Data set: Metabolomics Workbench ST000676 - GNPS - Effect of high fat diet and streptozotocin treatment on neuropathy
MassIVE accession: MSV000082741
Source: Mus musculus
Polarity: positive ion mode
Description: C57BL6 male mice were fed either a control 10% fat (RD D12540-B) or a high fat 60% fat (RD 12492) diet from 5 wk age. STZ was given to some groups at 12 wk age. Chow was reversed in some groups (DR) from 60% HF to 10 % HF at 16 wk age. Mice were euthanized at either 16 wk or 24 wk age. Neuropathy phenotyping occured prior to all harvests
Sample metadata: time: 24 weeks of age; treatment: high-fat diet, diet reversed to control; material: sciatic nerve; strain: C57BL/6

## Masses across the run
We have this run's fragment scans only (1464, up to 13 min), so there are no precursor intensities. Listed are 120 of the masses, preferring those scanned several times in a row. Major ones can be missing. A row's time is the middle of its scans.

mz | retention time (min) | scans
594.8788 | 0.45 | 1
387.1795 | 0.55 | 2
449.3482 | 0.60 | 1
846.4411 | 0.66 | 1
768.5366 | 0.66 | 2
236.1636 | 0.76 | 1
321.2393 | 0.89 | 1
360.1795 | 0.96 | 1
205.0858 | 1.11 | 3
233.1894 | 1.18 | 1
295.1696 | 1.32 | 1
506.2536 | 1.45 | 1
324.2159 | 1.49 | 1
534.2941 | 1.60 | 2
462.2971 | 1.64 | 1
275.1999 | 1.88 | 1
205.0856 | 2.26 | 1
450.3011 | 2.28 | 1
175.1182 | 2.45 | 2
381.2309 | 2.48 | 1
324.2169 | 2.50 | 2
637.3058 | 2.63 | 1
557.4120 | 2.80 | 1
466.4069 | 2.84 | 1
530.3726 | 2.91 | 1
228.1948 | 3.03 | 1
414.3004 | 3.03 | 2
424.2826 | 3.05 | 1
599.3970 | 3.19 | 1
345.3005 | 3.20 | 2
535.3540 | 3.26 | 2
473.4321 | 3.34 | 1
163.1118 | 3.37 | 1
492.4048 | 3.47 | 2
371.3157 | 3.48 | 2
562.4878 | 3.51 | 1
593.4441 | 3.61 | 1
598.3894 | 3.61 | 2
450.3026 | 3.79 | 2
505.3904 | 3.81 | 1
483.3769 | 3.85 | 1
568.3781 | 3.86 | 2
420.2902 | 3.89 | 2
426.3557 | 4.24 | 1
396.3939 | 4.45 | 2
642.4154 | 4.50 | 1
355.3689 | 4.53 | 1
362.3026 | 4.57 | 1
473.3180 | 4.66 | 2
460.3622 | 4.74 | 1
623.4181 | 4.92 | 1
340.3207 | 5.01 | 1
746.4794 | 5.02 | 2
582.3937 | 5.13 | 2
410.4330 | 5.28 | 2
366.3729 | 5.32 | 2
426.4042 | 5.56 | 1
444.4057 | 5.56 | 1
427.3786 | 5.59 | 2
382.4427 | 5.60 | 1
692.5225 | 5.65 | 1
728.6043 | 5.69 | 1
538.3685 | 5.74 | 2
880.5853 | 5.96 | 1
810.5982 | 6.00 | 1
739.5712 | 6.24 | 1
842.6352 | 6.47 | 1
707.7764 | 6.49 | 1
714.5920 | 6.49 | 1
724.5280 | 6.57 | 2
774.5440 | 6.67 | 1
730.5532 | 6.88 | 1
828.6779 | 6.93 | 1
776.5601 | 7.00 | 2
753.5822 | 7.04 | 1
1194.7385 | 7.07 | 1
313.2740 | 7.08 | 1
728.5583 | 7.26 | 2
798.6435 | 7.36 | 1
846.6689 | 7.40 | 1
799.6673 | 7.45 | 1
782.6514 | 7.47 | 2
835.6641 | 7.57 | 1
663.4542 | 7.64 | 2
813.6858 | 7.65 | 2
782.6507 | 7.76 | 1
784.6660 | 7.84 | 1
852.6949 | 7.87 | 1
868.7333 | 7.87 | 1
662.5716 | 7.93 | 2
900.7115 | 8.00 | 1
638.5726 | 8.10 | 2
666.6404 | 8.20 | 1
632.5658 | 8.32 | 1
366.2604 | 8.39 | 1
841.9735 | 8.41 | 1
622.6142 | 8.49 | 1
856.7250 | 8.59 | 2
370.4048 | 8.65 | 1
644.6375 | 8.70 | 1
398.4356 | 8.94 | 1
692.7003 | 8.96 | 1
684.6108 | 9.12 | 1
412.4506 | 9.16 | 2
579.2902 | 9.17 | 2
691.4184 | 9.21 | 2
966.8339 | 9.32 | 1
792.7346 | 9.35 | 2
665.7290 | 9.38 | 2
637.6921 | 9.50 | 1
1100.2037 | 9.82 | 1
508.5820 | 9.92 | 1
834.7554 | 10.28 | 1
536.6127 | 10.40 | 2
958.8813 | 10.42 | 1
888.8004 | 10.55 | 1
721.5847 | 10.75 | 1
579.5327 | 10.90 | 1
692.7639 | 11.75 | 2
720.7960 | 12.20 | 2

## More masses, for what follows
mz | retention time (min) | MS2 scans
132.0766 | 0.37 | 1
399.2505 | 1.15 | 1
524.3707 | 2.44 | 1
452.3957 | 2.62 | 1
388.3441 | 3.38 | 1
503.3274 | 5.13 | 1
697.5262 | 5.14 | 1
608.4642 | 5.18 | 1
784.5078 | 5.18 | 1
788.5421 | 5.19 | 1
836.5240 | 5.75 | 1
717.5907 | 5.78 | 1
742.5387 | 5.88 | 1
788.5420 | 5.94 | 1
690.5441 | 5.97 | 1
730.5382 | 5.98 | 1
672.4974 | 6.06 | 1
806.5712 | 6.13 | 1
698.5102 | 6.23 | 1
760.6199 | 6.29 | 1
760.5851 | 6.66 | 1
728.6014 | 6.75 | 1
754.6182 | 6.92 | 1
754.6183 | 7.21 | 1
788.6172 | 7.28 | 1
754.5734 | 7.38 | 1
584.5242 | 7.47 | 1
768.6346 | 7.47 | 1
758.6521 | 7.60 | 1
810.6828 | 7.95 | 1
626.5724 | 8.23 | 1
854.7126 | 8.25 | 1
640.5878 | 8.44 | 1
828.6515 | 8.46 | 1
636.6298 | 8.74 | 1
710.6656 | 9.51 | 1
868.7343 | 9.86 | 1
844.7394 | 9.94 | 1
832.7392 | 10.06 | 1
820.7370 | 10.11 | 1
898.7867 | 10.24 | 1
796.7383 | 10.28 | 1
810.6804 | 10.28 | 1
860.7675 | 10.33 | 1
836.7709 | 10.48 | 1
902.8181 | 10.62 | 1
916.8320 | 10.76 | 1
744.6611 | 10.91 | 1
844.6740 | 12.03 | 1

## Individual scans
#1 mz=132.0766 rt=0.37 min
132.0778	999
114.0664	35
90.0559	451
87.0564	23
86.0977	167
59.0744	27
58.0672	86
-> [M+H]+ of C4H9N3O2: Creatine, CN(CC(=O)O)C(=N)N. Estimated probability 0.93. Likely class: Carboxylic acids and derivatives.
Candidates for C4H9N3O2 [M+H]+, with the chance of each:
  Creatine, CN(CC(=O)O)C(=N)N, p=93%
  none of these, p=7%
Peaks:
  90.0559: C3H8NO2+
  114.0664: C4H8N3O+
  132.0778: precursor

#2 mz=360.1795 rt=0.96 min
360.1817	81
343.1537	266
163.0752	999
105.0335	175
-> [M+NH4]+ of C20H22O5; a weak lead is Di(propylene glycol) dibenzoate, CC(COCC(C)OC(=O)c1ccccc1)OC(=O)c1ccccc1 or something close to it. Estimated probability 0.58.
Candidates for C20H22O5 [M+NH4]+, with the chance of each:
  Di(propylene glycol) dibenzoate, CC(COCC(C)OC(=O)c1ccccc1)OC(=O)c1ccccc1, p=40%
  3-(3-benzoyloxypropoxy)propyl benzoate, O=C(OCCCOCCCOC(=O)c1ccccc1)c1ccccc1, p=8%
  2-(2-benzoyloxypropoxy)propyl benzoate, CC(COC(=O)c1ccccc1)OCC(C)OC(=O)c1ccccc1, p=4%
  2-(1-benzoyloxypropan-2-yloxy)propyl benzoate, CC(COC(=O)c1ccccc1)OC(C)COC(=O)c1ccccc1, p=3%
  none of these, p=45%
Peaks:
  105.0335: C7H5O+
  163.0752: C10H11O2+
  343.1537: C20H23O5+
  360.1817: precursor

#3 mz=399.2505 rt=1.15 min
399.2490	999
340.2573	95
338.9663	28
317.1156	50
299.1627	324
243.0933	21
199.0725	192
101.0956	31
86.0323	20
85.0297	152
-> [M+H]+ of C18H39O7P: Tri(butoxyethyl)phosphate, CCCCOCCOP(=O)(OCCOCCCC)OCCOCCCC. Estimated probability 0.95. Likely class: Organic phosphoric acids and derivatives.
Candidates for C18H39O7P [M+H]+, with the chance of each:
  Tri(butoxyethyl)phosphate, CCCCOCCOP(=O)(OCCOCCCC)OCCOCCCC, p=95%
  none of these, p=5%
Peaks:
  101.0956: C6H13O+ (*CCOCCCC)
  199.0725: C6H16O5P+
  299.1627: C12H28O6P+ (*OP(=O)(OCCOCCCC)OCCOCCCC)
  399.2490: precursor

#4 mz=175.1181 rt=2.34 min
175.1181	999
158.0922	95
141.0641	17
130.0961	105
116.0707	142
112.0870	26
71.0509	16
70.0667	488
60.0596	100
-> Level 2: Arginine | C6H14N4O2 | [M+H]+ | NC(=N)NCCCC(N)C(=O)O. Compound class: Organic acids and derivatives > Carboxylic acids and derivatives.
Peaks:
  112.0870: C5H10N3+
  116.0707: C5H10NO2+ (*CCCC(N)C(=O)O)
  158.0922: C6H12N3O2+
  175.1181: precursor

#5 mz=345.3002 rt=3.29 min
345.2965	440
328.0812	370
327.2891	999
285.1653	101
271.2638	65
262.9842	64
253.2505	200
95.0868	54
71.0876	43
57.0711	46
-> Tentatively the lipid MG 17:0 (C20H40O4, [M+H]+). A better scan would help confirm this. Estimated probability 0.59.
Peaks:
  271.2638: C17H35O2+
  327.2891: C20H39O3+
  345.2965: precursor

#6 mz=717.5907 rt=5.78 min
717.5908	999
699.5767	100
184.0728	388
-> Level 3: SM 35:1;O2 | C40H81N2O6P | [M+H]+. Sum composition; the individual chains are not resolved.
Peaks:
  184.0728: C5H15NO4P+
  699.5767: C40H80N2O5P+
  717.5908: precursor

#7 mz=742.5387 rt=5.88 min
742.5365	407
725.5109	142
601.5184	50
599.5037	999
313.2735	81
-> [M+NH4]+ of C41H73O8P; a weak lead is CCCCCC=CCC=CCC=CCC=CCCCC(=O)OC(COC(=O)CCCCCCCCCCCCCCC)COP(=O)(O)OCC or something close to it. Estimated probability 0.52. Likely class: Glycerophospholipids.
Peaks:
  313.2735: C19H37O3+
  599.5037: C39H67O4+
  601.5184: C39H69O4+
  725.5109: C41H74O8P+
  742.5365: precursor

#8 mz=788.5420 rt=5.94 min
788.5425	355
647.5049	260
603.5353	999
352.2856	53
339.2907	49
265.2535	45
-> [M+H]+ of PS 36:2, C42H78NO10P (rule-based lipid annotation).
Peaks:
  265.2535: C18H33O+
  339.2907: C21H39O3+
  352.2856: C21H38NO3+
  603.5353: C39H71O4+
  788.5425: precursor

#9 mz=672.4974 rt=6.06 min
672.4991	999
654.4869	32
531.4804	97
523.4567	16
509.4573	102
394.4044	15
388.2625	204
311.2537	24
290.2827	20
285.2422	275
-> Tentatively the lipid PE O-32:3 (C37H70NO7P, [M+H]+). Estimated probability 0.64.
Peaks:
  285.2422: C17H33O3+
  290.2827: C20H36N+
  388.2625: C20H39NO4P+
  394.4044: C26H52NO+
  509.4573: C32H61O4+
  531.4804: C35H63O3+
  654.4869: C37H69NO6P+
  672.4991: precursor

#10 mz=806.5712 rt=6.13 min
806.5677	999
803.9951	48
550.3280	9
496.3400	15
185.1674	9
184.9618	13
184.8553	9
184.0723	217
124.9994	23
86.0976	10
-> PC 38:6, C46H80NO8P, [M+H]+; phosphatidylcholine by its class-specific fragments.
Peaks:
  124.9994: C2H6O4P+
  184.0723: C5H15NO4P+
  806.5677: precursor

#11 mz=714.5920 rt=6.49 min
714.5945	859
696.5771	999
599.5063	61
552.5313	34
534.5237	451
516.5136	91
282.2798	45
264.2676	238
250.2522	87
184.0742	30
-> C41H79NO8, [M+H]+: HexCer 35:1;O2 or an isomer (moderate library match). Class: hexosylceramide.
Peaks:
  264.2676: C18H34N+
  282.2798: C18H36NO+
  516.5136: C35H66NO+
  534.5237: C35H68NO2+
  696.5771: C41H78NO7+
  714.5945: precursor

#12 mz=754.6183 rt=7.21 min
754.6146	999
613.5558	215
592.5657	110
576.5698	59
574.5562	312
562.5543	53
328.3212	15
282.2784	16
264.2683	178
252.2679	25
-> Lipid: HexCer 18:1;O2/20:1 (C44H83NO8, [M+H]+).
Peaks:
  252.2679: C17H34N+
  264.2683: C18H34N+
  282.2784: C18H36NO+
  328.3212: C20H42NO2+
  562.5543: C37H72NO2+
  574.5562: C38H72NO2+
  576.5698: C38H74NO2+
  592.5657: C38H74NO3+
  613.5558: C41H73O3+
  754.6146: precursor

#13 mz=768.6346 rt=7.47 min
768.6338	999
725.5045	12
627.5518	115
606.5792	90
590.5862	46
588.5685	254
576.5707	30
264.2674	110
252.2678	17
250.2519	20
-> Level 3: HexCer 18:1;O2/21:1 | C45H85NO8 | [M+H]+.
Peaks:
  250.2519: C17H32N+
  252.2678: C17H34N+
  264.2674: C18H34N+
  576.5707: C38H74NO2+
  588.5685: C39H74NO2+
  590.5862: C39H76NO2+
  606.5792: C39H76NO3+
  627.5518: C38H75O6+
  768.6338: precursor

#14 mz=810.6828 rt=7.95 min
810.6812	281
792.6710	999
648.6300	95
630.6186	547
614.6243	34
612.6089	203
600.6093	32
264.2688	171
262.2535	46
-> Tentatively the lipid HexCer 42:2;O2 (C48H91NO8, [M+H]+). Estimated probability 0.55.
Peaks:
  262.2535: C18H32N+
  264.2688: C18H34N+
  612.6089: C42H78NO+
  630.6186: C42H80NO2+
  648.6300: C42H82NO3+
  792.6710: C48H90NO7+
  810.6812: precursor

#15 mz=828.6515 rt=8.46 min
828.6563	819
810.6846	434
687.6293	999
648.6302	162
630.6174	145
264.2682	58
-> [M+H]+ of PE 42:2, C47H90NO8P (rule-based lipid annotation). Sum composition; the individual chains are not resolved.
Peaks:
  264.2682: C18H34N+
  630.6174: C42H80NO2+
  648.6302: C42H82NO3+
  687.6293: C45H83O4+
  828.6563: precursor

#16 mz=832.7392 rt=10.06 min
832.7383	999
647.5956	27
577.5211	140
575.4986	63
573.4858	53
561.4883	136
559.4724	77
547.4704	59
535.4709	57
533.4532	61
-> Level 3: TG 49:3 | C52H94O6 | [M+NH4]+.
Peaks:
  533.4532: C34H61O4+
  535.4709: C34H63O4+
  547.4704: C35H63O4+
  559.4724: C36H63O4+
  561.4883: C36H65O4+
  573.4858: C37H65O4+
  577.5211: C37H69O4+
  647.5956: C42H79O4+
  832.7383: precursor

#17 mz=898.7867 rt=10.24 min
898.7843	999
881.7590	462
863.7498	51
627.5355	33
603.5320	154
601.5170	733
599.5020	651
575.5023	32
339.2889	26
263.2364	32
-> [M+NH4]+ of TG 54:5, C57H100O6 (rule-based lipid annotation).
Peaks:
  263.2364: C18H31O+
  575.5023: C37H67O4+
  599.5020: C39H67O4+
  601.5170: C39H69O4+
  603.5320: C39H71O4+
  627.5355: C41H71O4+
  863.7498: C57H99O5+
  881.7590: C57H101O6+
  898.7843: precursor

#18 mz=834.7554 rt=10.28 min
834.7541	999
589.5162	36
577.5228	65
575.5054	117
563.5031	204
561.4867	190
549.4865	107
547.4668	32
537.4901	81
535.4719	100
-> Lipid: TG 49:2 (C52H96O6, [M+NH4]+). Only the total of carbons and double bonds is known.
Peaks:
  535.4719: C34H63O4+
  537.4901: C34H65O4+
  549.4865: C35H65O4+
  561.4867: C36H65O4+
  563.5031: C36H67O4+
  575.5054: C37H67O4+
  589.5162: C38H69O4+
  834.7541: precursor

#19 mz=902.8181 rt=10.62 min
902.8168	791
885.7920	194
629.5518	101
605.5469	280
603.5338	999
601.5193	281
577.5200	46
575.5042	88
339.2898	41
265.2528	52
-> triacylglycerol; TG 54:3; C57H104O6; [M+NH4]+.
Peaks:
  265.2528: C18H33O+
  339.2898: C21H39O3+
  575.5042: C37H67O4+
  577.5200: C37H69O4+
  601.5193: C39H69O4+
  603.5338: C39H71O4+
  605.5469: C39H73O4+
  629.5518: C41H73O4+
  885.7920: C57H105O6+
  902.8168: precursor

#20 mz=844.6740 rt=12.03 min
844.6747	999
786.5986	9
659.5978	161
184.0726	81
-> Tentatively the lipid PC 40:1 (C48H94NO8P, [M+H]+). Another ion of the same compound would help confirm this. Estimated probability 0.67.
Peaks:
  184.0726: C5H15NO4P+
  659.5978: C43H79O4+
  786.5986: C44H85NO8P+
  844.6747: precursor

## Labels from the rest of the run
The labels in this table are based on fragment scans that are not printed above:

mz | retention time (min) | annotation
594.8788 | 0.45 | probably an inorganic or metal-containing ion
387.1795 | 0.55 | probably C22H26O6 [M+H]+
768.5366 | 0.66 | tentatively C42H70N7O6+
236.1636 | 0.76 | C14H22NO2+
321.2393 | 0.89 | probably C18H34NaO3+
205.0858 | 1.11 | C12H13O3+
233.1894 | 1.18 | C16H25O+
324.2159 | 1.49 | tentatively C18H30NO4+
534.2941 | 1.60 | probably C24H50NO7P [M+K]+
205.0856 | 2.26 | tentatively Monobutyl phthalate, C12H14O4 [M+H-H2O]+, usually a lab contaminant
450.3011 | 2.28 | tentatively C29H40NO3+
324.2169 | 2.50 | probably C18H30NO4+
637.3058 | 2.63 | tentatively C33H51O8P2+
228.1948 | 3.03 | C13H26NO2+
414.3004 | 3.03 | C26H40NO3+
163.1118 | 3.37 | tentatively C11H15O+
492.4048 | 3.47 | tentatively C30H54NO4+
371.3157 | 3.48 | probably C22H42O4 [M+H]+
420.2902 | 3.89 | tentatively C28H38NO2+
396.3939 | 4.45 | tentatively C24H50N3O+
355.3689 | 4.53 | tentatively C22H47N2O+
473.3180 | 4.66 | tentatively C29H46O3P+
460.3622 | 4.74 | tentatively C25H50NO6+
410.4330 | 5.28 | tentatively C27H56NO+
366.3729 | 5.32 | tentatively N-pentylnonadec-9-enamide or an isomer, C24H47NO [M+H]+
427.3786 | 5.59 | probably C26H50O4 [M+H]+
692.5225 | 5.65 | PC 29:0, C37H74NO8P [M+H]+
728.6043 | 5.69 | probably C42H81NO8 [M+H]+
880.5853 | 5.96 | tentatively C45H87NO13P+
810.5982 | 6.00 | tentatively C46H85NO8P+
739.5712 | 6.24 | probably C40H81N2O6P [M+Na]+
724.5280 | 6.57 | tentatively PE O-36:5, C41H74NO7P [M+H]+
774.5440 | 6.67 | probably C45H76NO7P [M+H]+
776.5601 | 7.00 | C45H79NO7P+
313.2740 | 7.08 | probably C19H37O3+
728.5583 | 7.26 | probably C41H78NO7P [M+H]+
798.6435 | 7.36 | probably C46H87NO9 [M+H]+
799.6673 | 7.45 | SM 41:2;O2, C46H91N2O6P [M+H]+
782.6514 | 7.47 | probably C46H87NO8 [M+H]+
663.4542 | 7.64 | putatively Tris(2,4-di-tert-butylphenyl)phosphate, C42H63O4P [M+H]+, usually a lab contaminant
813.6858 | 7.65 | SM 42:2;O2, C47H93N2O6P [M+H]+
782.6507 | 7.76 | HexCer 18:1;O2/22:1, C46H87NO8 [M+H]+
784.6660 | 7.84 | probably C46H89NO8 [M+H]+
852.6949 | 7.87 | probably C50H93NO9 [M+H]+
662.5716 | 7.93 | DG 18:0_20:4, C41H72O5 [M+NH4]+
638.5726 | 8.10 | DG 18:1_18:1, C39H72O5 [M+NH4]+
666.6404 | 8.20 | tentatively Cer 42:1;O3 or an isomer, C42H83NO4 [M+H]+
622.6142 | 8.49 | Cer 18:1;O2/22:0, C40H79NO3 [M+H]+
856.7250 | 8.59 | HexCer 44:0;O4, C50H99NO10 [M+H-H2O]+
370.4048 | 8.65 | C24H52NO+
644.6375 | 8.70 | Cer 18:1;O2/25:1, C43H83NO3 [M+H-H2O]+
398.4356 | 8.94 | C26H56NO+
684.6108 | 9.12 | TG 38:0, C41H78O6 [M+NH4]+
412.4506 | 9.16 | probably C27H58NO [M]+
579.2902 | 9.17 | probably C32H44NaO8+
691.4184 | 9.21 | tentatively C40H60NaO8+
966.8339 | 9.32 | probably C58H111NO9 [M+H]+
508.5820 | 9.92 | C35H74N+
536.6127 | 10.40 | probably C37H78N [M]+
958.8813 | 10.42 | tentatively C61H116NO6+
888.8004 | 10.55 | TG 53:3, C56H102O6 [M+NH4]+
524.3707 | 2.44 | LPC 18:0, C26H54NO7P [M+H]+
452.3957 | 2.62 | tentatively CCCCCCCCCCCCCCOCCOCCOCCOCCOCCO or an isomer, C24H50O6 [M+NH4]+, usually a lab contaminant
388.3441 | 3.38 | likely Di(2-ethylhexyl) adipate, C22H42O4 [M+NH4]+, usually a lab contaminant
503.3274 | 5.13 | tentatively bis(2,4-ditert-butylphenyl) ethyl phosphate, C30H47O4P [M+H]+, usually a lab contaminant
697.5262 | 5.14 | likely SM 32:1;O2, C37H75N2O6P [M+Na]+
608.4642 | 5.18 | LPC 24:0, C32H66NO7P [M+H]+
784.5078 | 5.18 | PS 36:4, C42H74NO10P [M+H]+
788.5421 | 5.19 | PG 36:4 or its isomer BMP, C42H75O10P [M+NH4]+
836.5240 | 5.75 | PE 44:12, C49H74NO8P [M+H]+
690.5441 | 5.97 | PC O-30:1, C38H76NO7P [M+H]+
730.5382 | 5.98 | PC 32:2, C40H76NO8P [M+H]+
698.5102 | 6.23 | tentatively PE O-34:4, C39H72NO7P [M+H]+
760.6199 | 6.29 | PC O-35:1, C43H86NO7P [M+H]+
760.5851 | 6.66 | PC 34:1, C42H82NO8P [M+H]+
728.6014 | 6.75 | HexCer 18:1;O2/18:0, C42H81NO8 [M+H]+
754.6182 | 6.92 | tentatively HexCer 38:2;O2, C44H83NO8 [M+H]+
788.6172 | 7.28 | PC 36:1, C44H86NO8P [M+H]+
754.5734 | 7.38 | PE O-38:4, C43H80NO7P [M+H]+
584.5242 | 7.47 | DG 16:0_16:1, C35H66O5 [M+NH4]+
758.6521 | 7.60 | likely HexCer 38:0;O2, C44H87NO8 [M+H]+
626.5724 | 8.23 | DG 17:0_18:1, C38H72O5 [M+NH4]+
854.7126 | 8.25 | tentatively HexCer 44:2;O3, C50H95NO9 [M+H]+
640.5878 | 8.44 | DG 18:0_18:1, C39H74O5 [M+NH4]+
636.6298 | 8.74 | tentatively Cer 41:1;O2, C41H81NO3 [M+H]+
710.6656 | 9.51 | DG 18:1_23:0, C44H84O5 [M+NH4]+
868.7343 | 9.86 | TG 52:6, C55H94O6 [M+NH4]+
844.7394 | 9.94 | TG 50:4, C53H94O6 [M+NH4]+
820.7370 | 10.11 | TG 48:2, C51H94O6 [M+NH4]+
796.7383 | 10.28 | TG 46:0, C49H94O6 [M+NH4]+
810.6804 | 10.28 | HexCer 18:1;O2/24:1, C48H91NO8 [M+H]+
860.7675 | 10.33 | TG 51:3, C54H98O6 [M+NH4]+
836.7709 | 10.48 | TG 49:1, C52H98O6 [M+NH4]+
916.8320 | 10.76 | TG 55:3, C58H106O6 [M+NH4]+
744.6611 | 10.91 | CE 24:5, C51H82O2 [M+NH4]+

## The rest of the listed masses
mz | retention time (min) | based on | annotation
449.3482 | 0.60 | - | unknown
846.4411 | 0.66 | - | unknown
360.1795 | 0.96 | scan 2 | tentatively Di(propylene glycol) dibenzoate or an isomer, C20H22O5 [M+NH4]+, usually a lab contaminant
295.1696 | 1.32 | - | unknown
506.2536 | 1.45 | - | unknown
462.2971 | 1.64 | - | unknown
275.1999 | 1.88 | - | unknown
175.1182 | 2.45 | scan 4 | putatively Arginine, C6H14N4O2 [M+H]+
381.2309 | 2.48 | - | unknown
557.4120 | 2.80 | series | probably an ethoxylated polymer, one of a series with steps of C2H4O
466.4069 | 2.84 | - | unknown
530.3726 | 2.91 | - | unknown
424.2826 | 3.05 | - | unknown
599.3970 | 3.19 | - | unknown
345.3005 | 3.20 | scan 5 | tentatively MG 17:0, C20H40O4 [M+H]+
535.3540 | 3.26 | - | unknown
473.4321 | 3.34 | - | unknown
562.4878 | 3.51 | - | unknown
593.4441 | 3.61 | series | probably an ethoxylated polymer, one of a series with steps of C2H4O
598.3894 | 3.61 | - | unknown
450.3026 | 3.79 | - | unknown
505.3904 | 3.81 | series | probably an ethoxylated polymer, one of a series with steps of C2H4O
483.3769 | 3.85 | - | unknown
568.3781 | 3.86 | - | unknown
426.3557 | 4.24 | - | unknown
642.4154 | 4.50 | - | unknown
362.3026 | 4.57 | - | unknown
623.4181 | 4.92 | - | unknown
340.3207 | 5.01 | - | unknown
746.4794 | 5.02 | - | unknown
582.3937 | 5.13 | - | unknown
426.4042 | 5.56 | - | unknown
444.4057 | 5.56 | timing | probably [M+NH4]+ of the molecule that gives 427.3786 (C26H50O4)
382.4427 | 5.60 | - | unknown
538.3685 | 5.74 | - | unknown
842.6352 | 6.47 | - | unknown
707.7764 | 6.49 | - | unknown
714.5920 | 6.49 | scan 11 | tentatively HexCer 35:1;O2 or an isomer, C41H79NO8 [M+H]+
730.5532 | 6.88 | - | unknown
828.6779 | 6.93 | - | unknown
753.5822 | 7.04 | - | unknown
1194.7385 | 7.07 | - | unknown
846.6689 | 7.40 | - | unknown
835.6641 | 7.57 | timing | probably [M+Na]+ of the molecule that gives 813.6858 (SM 42:2;O2)
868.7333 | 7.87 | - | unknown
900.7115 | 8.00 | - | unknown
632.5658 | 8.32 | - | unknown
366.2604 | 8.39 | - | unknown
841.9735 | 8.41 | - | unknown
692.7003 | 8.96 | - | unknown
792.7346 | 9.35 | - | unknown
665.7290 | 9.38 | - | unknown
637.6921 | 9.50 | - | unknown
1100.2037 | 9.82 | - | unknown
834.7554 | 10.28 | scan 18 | TG 49:2, C52H96O6 [M+NH4]+
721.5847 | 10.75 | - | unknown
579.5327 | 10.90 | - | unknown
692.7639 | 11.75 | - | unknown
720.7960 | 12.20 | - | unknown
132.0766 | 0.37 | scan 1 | Creatine, C4H9N3O2 [M+H]+
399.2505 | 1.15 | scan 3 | Tri(butoxyethyl)phosphate, C18H39O7P [M+H]+, usually a lab contaminant
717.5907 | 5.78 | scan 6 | SM 35:1;O2, C40H81N2O6P [M+H]+
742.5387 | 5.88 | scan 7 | tentatively CCCCCC=CCC=CCC=CCC=CCCCC(=O)OC(COC(=O)CCCCCCCCCCCCCCC)COP(=O)(O)OCC or an isomer, C41H73O8P [M+NH4]+
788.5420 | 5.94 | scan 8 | PS 36:2, C42H78NO10P [M+H]+
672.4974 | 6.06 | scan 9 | tentatively PE O-32:3, C37H70NO7P [M+H]+
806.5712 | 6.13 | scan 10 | PC 38:6, C46H80NO8P [M+H]+
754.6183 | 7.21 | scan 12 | HexCer 18:1;O2/20:1, C44H83NO8 [M+H]+
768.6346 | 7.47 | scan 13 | HexCer 18:1;O2/21:1, C45H85NO8 [M+H]+
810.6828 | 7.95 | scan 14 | tentatively HexCer 42:2;O2, C48H91NO8 [M+H]+
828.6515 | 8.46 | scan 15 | PE 42:2, C47H90NO8P [M+H]+
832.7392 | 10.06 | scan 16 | TG 49:3, C52H94O6 [M+NH4]+
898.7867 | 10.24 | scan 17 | TG 54:5, C57H100O6 [M+NH4]+
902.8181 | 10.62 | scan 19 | TG 54:3, C57H104O6 [M+NH4]+
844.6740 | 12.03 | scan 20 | tentatively PC 40:1, C48H94NO8P [M+H]+

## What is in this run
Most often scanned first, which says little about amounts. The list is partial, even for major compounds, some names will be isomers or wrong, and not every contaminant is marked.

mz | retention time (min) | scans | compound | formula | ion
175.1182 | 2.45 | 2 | putatively Arginine | C6H14N4O2 | [M+H]+
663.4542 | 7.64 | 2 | putatively Tris(2,4-di-tert-butylphenyl)phosphate, usually a lab contaminant | C42H63O4P | [M+H]+
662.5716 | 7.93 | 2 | DG 18:0_20:4 | C41H72O5 | [M+NH4]+
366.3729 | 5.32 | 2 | tentatively N-pentylnonadec-9-enamide or an isomer | C24H47NO | [M+H]+
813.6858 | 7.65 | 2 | SM 42:2;O2 | C47H93N2O6P | [M+H]+
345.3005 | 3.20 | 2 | tentatively MG 17:0 | C20H40O4 | [M+H]+
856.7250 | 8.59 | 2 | HexCer 44:0;O4 | C50H99NO10 | [M+H-H2O]+
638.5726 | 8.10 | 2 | DG 18:1_18:1 | C39H72O5 | [M+NH4]+
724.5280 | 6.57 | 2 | tentatively PE O-36:5 | C41H74NO7P | [M+H]+
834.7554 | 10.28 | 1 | TG 49:2 | C52H96O6 | [M+NH4]+
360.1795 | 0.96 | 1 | tentatively Di(propylene glycol) dibenzoate or an isomer, usually a lab contaminant | C20H22O5 | [M+NH4]+
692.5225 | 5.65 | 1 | PC 29:0 | C37H74NO8P | [M+H]+
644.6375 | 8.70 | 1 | Cer 18:1;O2/25:1 | C43H83NO3 | [M+H-H2O]+
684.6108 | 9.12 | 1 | TG 38:0 | C41H78O6 | [M+NH4]+
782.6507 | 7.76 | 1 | HexCer 18:1;O2/22:1 | C46H87NO8 | [M+H]+
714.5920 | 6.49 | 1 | tentatively HexCer 35:1;O2 or an isomer | C41H79NO8 | [M+H]+
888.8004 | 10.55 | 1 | TG 53:3 | C56H102O6 | [M+NH4]+
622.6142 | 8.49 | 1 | Cer 18:1;O2/22:0 | C40H79NO3 | [M+H]+
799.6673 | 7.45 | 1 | SM 41:2;O2 | C46H91N2O6P | [M+H]+
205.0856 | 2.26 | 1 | tentatively Monobutyl phthalate, usually a lab contaminant | C12H14O4 | [M+H-H2O]+
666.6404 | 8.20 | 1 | tentatively Cer 42:1;O3 or an isomer | C42H83NO4 | [M+H]+
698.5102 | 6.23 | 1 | tentatively PE O-34:4 | C39H72NO7P | [M+H]+
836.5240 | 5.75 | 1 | PE 44:12 | C49H74NO8P | [M+H]+
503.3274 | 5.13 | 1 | tentatively bis(2,4-ditert-butylphenyl) ethyl phosphate, usually a lab contaminant | C30H47O4P | [M+H]+
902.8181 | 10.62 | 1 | TG 54:3 | C57H104O6 | [M+NH4]+
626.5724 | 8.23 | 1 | DG 17:0_18:1 | C38H72O5 | [M+NH4]+
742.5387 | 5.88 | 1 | tentatively CCCCCC=CCC=CCC=CCC=CCCCC(=O)OC(COC(=O)CCCCCCCCCCCCCCC)COP(=O)(O)OCC or an isomer | C41H73O8P | [M+NH4]+
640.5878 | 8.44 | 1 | DG 18:0_18:1 | C39H74O5 | [M+NH4]+
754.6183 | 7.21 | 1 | HexCer 18:1;O2/20:1 | C44H83NO8 | [M+H]+
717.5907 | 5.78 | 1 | SM 35:1;O2 | C40H81N2O6P | [M+H]+
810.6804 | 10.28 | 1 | HexCer 18:1;O2/24:1 | C48H91NO8 | [M+H]+
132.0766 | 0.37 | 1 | Creatine | C4H9N3O2 | [M+H]+
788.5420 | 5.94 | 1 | PS 36:2 | C42H78NO10P | [M+H]+
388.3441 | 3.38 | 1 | likely Di(2-ethylhexyl) adipate, usually a lab contaminant | C22H42O4 | [M+NH4]+
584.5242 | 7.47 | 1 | DG 16:0_16:1 | C35H66O5 | [M+NH4]+
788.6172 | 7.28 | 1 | PC 36:1 | C44H86NO8P | [M+H]+
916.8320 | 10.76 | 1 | TG 55:3 | C58H106O6 | [M+NH4]+
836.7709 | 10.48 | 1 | TG 49:1 | C52H98O6 | [M+NH4]+
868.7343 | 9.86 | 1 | TG 52:6 | C55H94O6 | [M+NH4]+
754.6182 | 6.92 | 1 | tentatively HexCer 38:2;O2 | C44H83NO8 | [M+H]+
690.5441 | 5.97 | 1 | PC O-30:1 | C38H76NO7P | [M+H]+
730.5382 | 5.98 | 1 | PC 32:2 | C40H76NO8P | [M+H]+
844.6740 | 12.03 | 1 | tentatively PC 40:1 | C48H94NO8P | [M+H]+
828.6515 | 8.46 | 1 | PE 42:2 | C47H90NO8P | [M+H]+
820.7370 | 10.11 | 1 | TG 48:2 | C51H94O6 | [M+NH4]+
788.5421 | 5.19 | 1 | PG 36:4 or its isomer BMP | C42H75O10P | [M+NH4]+
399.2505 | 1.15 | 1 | Tri(butoxyethyl)phosphate, usually a lab contaminant | C18H39O7P | [M+H]+
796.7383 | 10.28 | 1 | TG 46:0 | C49H94O6 | [M+NH4]+
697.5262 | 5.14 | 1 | likely SM 32:1;O2 | C37H75N2O6P | [M+Na]+
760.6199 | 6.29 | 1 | PC O-35:1 | C43H86NO7P | [M+H]+
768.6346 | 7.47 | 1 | HexCer 18:1;O2/21:1 | C45H85NO8 | [M+H]+
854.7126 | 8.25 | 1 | tentatively HexCer 44:2;O3 | C50H95NO9 | [M+H]+
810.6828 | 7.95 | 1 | tentatively HexCer 42:2;O2 | C48H91NO8 | [M+H]+
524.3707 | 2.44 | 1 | LPC 18:0 | C26H54NO7P | [M+H]+
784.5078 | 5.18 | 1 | PS 36:4 | C42H74NO10P | [M+H]+
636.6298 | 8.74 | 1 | tentatively Cer 41:1;O2 | C41H81NO3 | [M+H]+
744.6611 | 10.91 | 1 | CE 24:5 | C51H82O2 | [M+NH4]+
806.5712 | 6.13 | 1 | PC 38:6 | C46H80NO8P | [M+H]+
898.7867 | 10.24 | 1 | TG 54:5 | C57H100O6 | [M+NH4]+
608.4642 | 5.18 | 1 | LPC 24:0 | C32H66NO7P | [M+H]+
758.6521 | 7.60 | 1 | likely HexCer 38:0;O2 | C44H87NO8 | [M+H]+
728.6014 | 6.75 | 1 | HexCer 18:1;O2/18:0 | C42H81NO8 | [M+H]+
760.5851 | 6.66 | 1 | PC 34:1 | C42H82NO8P | [M+H]+
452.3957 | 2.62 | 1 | tentatively CCCCCCCCCCCCCCOCCOCCOCCOCCOCCO or an isomer, usually a lab contaminant | C24H50O6 | [M+NH4]+
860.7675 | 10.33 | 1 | TG 51:3 | C54H98O6 | [M+NH4]+
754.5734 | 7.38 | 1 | PE O-38:4 | C43H80NO7P | [M+H]+
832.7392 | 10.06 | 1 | TG 49:3 | C52H94O6 | [M+NH4]+
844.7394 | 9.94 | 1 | TG 50:4 | C53H94O6 | [M+NH4]+
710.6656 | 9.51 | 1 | DG 18:1_23:0 | C44H84O5 | [M+NH4]+
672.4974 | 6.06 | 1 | tentatively PE O-32:3 | C37H70NO7P | [M+H]+